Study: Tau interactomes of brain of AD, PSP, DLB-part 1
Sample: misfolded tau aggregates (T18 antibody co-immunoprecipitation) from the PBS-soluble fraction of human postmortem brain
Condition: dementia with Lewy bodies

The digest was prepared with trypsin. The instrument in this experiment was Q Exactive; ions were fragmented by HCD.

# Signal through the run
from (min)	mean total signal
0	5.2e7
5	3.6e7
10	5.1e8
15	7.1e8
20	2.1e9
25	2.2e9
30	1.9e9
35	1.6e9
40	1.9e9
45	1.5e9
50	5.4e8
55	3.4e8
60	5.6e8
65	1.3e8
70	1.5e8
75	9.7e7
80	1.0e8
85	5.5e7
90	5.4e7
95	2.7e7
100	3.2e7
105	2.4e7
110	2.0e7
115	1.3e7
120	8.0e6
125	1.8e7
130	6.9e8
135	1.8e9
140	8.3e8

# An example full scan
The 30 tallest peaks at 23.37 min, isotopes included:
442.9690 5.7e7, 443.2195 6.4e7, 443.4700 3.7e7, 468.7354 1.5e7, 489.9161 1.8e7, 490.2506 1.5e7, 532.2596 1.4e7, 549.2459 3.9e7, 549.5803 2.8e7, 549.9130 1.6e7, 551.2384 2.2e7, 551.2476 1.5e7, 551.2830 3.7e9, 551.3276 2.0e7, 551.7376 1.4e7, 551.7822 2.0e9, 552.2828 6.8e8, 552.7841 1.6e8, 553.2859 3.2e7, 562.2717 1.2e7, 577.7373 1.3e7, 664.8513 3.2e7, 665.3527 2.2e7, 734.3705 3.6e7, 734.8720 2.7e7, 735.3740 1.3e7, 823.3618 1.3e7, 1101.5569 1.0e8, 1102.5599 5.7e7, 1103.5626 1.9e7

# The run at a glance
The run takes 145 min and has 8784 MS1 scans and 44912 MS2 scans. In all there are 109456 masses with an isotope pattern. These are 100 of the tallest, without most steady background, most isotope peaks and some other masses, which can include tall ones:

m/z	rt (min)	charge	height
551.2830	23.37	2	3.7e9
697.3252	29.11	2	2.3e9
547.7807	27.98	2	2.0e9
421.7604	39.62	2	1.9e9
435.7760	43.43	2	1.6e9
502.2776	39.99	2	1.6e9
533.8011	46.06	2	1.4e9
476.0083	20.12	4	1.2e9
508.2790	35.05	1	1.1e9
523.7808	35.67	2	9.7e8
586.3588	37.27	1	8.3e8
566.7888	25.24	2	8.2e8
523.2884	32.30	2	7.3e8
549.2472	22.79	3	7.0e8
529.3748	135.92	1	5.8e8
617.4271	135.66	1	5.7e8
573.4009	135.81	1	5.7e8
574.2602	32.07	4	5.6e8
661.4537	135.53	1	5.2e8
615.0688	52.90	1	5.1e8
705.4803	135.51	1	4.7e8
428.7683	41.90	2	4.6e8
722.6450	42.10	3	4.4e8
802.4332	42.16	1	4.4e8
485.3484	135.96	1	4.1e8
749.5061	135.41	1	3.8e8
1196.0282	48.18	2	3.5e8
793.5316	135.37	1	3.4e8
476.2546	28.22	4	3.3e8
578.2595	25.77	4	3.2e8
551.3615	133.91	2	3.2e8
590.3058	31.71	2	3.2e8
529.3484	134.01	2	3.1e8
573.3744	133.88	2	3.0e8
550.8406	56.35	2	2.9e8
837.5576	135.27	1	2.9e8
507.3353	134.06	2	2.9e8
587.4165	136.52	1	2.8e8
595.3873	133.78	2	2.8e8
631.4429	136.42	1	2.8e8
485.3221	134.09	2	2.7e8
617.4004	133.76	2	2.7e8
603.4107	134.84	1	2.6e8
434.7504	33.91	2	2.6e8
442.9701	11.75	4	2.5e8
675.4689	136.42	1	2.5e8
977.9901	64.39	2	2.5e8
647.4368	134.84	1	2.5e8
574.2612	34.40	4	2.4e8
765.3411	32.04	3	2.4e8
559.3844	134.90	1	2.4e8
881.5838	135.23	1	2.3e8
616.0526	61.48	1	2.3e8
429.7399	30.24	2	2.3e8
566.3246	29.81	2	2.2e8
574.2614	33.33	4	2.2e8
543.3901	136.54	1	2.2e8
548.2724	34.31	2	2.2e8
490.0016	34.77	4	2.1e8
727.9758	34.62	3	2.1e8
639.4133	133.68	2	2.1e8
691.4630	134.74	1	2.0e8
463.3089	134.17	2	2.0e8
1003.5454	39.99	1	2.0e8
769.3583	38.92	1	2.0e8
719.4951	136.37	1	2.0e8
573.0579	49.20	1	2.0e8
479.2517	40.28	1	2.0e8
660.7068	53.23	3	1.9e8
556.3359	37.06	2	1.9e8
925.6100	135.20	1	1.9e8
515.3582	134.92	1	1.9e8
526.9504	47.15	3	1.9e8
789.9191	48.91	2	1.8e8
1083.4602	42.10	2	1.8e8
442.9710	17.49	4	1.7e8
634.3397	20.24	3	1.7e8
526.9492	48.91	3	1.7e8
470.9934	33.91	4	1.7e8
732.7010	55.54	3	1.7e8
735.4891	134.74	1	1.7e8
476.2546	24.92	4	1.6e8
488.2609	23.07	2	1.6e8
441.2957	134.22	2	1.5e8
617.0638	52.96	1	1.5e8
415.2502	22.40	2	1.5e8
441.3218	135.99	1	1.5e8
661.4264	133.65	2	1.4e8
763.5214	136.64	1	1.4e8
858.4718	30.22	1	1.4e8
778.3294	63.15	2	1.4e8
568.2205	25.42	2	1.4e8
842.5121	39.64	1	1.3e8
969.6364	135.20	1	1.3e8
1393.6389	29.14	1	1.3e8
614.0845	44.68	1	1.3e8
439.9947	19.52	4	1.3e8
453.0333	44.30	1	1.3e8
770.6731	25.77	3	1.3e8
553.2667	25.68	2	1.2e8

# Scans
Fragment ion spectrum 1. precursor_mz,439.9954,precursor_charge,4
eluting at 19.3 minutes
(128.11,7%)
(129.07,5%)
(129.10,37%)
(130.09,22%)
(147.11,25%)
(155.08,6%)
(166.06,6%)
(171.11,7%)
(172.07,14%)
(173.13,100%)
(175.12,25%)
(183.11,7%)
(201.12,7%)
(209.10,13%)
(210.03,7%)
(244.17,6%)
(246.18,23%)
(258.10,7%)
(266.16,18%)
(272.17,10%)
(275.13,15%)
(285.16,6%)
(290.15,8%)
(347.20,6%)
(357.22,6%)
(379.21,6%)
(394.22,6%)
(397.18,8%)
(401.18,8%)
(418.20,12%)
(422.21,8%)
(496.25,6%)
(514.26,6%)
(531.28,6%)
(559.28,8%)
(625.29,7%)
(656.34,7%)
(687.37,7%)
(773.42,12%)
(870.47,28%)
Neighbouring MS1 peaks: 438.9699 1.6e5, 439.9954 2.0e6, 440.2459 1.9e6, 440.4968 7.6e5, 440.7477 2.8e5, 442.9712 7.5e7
Explained peaks: 147.11 y1 +K, 246.18 y2 +V, 773.42 y8, 870.47 y9 +P, 201.12 b2 +SL, 129.10 y1-H2O, 130.09 y1-NH3, 357.22 y3-H2O, 183.11 b2-H2O, 173.13 a2, 155.08 int(PG), 171.11 int(LG), 172.07 int(GN), 266.16 int(HK), 275.13 int(HH), 285.16 int(LGN), 397.18 int(PGGGQ), 422.21 int(GNIH), 496.25 int(PGGGQV)
ID: SLGNIHHKPGGGQVEVK 0.90
Source protein: Microtubule-associated protein tau (MAPT, P10636)

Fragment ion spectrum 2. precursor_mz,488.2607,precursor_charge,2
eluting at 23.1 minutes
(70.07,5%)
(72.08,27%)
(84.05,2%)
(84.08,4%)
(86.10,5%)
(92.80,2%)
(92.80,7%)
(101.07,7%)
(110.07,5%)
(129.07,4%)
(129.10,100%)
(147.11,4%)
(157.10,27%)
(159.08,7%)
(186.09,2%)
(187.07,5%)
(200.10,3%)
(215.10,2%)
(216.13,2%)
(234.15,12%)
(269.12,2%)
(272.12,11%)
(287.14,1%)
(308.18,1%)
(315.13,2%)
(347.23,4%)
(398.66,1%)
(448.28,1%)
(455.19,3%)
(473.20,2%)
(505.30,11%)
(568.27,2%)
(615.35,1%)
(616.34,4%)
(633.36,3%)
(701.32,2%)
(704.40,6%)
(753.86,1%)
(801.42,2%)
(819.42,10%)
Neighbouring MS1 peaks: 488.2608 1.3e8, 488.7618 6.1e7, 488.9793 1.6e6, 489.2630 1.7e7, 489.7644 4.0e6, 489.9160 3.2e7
Explained peaks: 147.11 y1 +K, 234.15 y2 +S, 347.23 y3 +L, 448.28 y4 +T, 505.30 y5 +G, 633.36 y6 +Q, 704.40 y7 +A, 819.42 y8 +D, 157.10 b2 +GV, 272.12 b3 +D, 216.13 y2-H2O, 615.35 y6-H2O, 616.34 y6-NH3, 308.18 y6-H2O^2, 129.10 a2, 159.08 int(GT), 186.09 int(QG), 187.07 int(DA), 200.10 int(AQ), 215.10 int(VD), 315.13 int(DAQ), 72.08 immonium V, 84.05 immonium Q-NH3, 84.08 immonium K-NH3, 86.10 immonium L/I, 101.07 immonium Q
ID: GVDAQGTLSK 0.99
Source protein: Myelin basic protein (MBP, P02686)

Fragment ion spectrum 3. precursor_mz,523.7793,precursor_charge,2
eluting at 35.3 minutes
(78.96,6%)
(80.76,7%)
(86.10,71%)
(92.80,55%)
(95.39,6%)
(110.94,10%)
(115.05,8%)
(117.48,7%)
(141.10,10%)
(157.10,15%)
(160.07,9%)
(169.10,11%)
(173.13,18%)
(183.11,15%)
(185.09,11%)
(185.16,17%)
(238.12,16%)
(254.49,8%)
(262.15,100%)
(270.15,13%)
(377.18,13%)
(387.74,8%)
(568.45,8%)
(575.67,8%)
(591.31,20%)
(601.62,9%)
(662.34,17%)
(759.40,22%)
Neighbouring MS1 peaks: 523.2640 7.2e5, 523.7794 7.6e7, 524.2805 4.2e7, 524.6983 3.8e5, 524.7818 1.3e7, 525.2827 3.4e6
Explained peaks: 262.15 y2 +SR, 377.18 y3 +N(deam), 591.31 y5 +TL, 662.34 y6 +A, 759.40 y7 +P, 183.11 b2-H2O, 270.15 b3-H2O, 173.13 a2, 141.10 int(PA-CO), 157.10 int(SP-CO), 169.10 int(PA), 185.09 int(SP), 86.10 immonium L/I
ID: LSSPATLN(deam)SR 0.99
Source protein: Trypsin (P00761, Sus scrofa), a common contaminant

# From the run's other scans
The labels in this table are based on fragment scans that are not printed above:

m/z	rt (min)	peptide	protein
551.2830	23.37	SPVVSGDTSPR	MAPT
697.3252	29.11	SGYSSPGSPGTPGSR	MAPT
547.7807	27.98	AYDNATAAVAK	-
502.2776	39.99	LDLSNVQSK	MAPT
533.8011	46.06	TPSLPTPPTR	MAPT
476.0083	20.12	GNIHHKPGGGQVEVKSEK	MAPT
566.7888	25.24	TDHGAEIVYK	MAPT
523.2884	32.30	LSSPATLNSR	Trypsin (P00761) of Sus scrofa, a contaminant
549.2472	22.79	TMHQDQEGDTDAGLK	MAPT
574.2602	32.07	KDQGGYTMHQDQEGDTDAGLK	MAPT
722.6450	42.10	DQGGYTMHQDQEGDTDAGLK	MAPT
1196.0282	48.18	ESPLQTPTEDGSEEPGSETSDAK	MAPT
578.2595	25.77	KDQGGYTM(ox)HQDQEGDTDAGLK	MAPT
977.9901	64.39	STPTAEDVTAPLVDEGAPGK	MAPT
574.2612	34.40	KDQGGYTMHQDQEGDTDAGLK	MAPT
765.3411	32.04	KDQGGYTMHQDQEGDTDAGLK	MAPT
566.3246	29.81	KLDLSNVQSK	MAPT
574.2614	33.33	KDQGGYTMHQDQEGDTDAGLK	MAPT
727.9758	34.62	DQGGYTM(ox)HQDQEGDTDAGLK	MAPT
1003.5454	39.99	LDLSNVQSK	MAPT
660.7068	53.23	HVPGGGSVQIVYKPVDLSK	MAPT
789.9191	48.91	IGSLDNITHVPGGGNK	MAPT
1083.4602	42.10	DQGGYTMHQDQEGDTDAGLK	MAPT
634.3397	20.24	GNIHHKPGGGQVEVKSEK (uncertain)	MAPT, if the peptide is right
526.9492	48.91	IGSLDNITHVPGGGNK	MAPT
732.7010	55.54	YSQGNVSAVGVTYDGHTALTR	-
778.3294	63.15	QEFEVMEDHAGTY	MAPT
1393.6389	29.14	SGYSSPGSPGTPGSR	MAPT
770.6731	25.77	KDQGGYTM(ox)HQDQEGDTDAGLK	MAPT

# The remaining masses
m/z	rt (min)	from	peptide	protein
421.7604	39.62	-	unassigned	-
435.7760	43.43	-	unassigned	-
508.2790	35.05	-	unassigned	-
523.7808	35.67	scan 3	LSSPATLN(deam)SR	Trypsin (P00761) of Sus scrofa, a contaminant
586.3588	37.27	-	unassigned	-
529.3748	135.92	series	probably a PEG-type polymer or detergent, in a series with steps of C2H4O	-
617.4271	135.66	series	probably a PEG-type polymer or detergent, in a series with steps of C2H4O	-
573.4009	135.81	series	probably a PEG-type polymer or detergent, in a series with steps of C2H4O	-
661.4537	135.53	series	probably a PEG-type polymer or detergent, in a series with steps of C2H4O	-
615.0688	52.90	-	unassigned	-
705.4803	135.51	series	probably a PEG-type polymer or detergent, in a series with steps of C2H4O	-
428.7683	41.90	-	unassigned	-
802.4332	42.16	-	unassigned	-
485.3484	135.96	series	probably a PEG-type polymer or detergent, in a series with steps of C2H4O	-
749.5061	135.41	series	probably a PEG-type polymer or detergent, in a series with steps of C2H4O	-
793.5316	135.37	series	probably a PEG-type polymer or detergent, in a series with steps of C2H4O	-
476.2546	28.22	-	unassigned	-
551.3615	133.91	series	probably a PEG-type polymer or detergent, in a series with steps of C2H4O	-
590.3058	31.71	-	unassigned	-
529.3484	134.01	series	probably a PEG-type polymer or detergent, in a series with steps of C2H4O	-
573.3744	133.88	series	probably a PEG-type polymer or detergent, in a series with steps of C2H4O	-
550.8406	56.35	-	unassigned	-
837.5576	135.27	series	probably a PEG-type polymer or detergent, in a series with steps of C2H4O	-
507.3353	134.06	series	probably a PEG-type polymer or detergent, in a series with steps of C2H4O	-
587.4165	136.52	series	probably a PEG-type polymer or detergent, in a series with steps of C2H4O	-
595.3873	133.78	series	probably a PEG-type polymer or detergent, in a series with steps of C2H4O	-
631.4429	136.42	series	probably a PEG-type polymer or detergent, in a series with steps of C2H4O	-
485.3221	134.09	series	probably a PEG-type polymer or detergent, in a series with steps of C2H4O	-
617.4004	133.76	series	probably a PEG-type polymer or detergent, in a series with steps of C2H4O	-
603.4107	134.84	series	probably a PEG-type polymer or detergent, in a series with steps of C2H4O	-
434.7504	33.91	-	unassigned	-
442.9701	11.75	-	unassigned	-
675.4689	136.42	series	probably a PEG-type polymer or detergent, in a series with steps of C2H4O	-
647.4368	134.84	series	probably a PEG-type polymer or detergent, in a series with steps of C2H4O	-
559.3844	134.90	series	probably a PEG-type polymer or detergent, in a series with steps of C2H4O	-
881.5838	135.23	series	probably a PEG-type polymer or detergent, in a series with steps of C2H4O	-
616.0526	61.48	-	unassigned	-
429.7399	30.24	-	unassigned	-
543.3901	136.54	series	probably a PEG-type polymer or detergent, in a series with steps of C2H4O	-
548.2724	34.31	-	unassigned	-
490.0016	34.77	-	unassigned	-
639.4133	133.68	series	probably a PEG-type polymer or detergent, in a series with steps of C2H4O	-
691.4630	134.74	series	probably a PEG-type polymer or detergent, in a series with steps of C2H4O	-
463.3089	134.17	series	probably a PEG-type polymer or detergent, in a series with steps of C2H4O	-
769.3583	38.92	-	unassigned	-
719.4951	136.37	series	probably a PEG-type polymer or detergent, in a series with steps of C2H4O	-
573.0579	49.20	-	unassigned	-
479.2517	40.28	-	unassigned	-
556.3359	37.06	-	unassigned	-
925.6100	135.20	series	probably a PEG-type polymer or detergent, in a series with steps of C2H4O	-
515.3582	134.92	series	probably a PEG-type polymer or detergent, in a series with steps of C2H4O	-
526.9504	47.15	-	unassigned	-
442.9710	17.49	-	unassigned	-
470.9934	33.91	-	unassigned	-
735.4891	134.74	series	probably a PEG-type polymer or detergent, in a series with steps of C2H4O	-
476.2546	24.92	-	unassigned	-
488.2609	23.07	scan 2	GVDAQGTLSK	MBP
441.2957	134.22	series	probably a PEG-type polymer or detergent, in a series with steps of C2H4O	-
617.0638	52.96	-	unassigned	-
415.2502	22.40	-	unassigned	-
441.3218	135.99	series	probably a PEG-type polymer or detergent, in a series with steps of C2H4O	-
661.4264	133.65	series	probably a PEG-type polymer or detergent, in a series with steps of C2H4O	-
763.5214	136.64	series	probably a PEG-type polymer or detergent, in a series with steps of C2H4O	-
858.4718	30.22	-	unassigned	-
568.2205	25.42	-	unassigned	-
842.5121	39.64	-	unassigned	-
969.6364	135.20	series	probably a PEG-type polymer or detergent, in a series with steps of C2H4O	-
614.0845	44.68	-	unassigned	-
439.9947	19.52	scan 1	SLGNIHHKPGGGQVEVK	MAPT
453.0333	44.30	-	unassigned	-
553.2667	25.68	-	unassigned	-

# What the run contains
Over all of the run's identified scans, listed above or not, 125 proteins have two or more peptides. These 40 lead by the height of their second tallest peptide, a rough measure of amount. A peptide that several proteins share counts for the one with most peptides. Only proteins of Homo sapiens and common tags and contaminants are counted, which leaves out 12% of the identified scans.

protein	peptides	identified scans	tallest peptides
Microtubule-associated protein tau (MAPT, P10636)	138	1292	3.7e9 2.3e9 1.6e9
Trypsin (P00761, Sus scrofa), a common contaminant	12	66	9.7e8 7.4e7 5.3e7
Actin, cytoplasmic 2 (ACTG1, P63261) (or a close relative)	15	37	5.1e7 5.0e7 4.1e7
Glial fibrillary acidic protein (GFAP, P14136)	15	36	4.8e7 4.7e7 2.8e7
Myelin basic protein (MBP, P02686)	5	26	1.6e8 2.2e7 5.4e6
Keratin, type II cytoskeletal 1 (KRT1, P04264), a common contaminant	13	24	2.6e7 1.8e7 1.8e7
Glyceraldehyde-3-phosphate dehydrogenase (GAPDH, P04406)	11	27	6.6e7 1.6e7 1.4e7
Hemoglobin subunit beta (HBB, P68871)	6	18	1.7e7 1.3e7 1.1e7
Keratin, type I cytoskeletal 10 (KRT10, P13645), a common contaminant	10	23	1.5e7 1.2e7 9.2e6
Gamma-synuclein (SNCG, O76070)	8	15	1.1e7 1.1e7 1.0e7
Fructose-bisphosphate aldolase A (ALDOA, P04075)	8	11	2.0e7 1.0e7 4.7e6
Keratin, type I cytoskeletal 9 (KRT9, P35527), a common contaminant	12	20	1.0e7 8.0e6 7.9e6
Triosephosphate isomerase (TPI1, P60174)	5	16	2.8e7 7.9e6 1.5e6
Brain acid soluble protein 1 (BASP1, P80723)	7	18	8.5e6 7.4e6 7.0e6
Ketimine reductase mu-crystallin (CRYM, Q14894)	5	10	1.2e7 7.3e6 1.1e6
Beta-synuclein (SNCB, Q16143)	4	5	1.7e7 6.6e6 3.9e5
Protein-L-isoaspartate(D-aspartate) O-methyltransferase (PCMT1, P22061)	7	11	6.0e6 5.8e6 3.9e6
60 kDa heat shock protein, mitochondrial (HSPD1, P10809)	6	9	6.9e6 5.6e6 5.4e5
Pyruvate kinase PKM (PKM, P14618)	11	19	1.4e7 5.0e6 2.4e6
Alpha-synuclein (SNCA, P37840)	3	7	7.4e6 4.6e6 1.6e6
14-3-3 protein beta/alpha (YWHAB, P31946)	3	5	6.6e6 4.6e6 3.3e6
Ferritin heavy chain (FTH1, P02794)	6	10	5.7e6 4.5e6 4.2e6
Glutamate dehydrogenase 1, mitochondrial (GLUD1, P00367)	6	9	5.2e6 4.3e6 2.6e6
ADP-ribosylation factor 5 (ARF5, P84085)	2	3	1.5e7 4.3e6
14-3-3 protein zeta/delta (YWHAZ, P63104)	5	9	7.6e6 4.2e6 2.7e6
Spectrin alpha chain, non-erythrocytic 1 (SPTAN1, Q13813)	20	28	4.5e6 3.5e6 2.5e6
Heat shock cognate 71 kDa protein (HSPA8, P11142)	11	23	9.1e6 3.5e6 1.7e6
Keratin, type II cytoskeletal 2 epidermal (KRT2, P35908), a common contaminant	7	9	6.0e6 3.4e6 2.9e6
Neurogranin (NRGN, Q92686)	2	7	6.8e6 3.4e6
Myristoylated alanine-rich C-kinase substrate (MARCKS, P29966)	5	7	3.7e6 3.3e6 2.0e6
Neuromodulin (GAP43, P17677)	8	16	9.1e6 3.1e6 2.3e6
14-3-3 protein epsilon (YWHAE, P62258)	5	11	6.1e6 3.0e6 1.4e6
Cofilin-1 (CFL1, P23528)	3	4	2.9e6 2.9e6 7.1e5
Isocitrate dehydrogenase [NAD] subunit beta, mitochondrial (IDH3B, O43837)	3	3	3.1e6 2.6e6 0
Isocitrate dehydrogenase [NAD] subunit alpha, mitochondrial (IDH3A, P50213)	2	4	3.5e6 2.5e6
Spectrin beta chain, non-erythrocytic 1 (SPTBN1, Q01082)	11	18	4.3e6 2.3e6 2.2e6
Fructose-bisphosphate aldolase C (ALDOC, P09972)	4	9	2.5e6 2.3e6 1.0e6
Microtubule-associated protein 2 (MAP2, P11137)	5	7	2.6e6 2.3e6 1.3e6
Vimentin (VIM, P08670)	4	4	2.6e6 2.3e6 1.7e6
Glutamine synthetase (GLUL, P15104)	2	4	7.1e6 2.1e6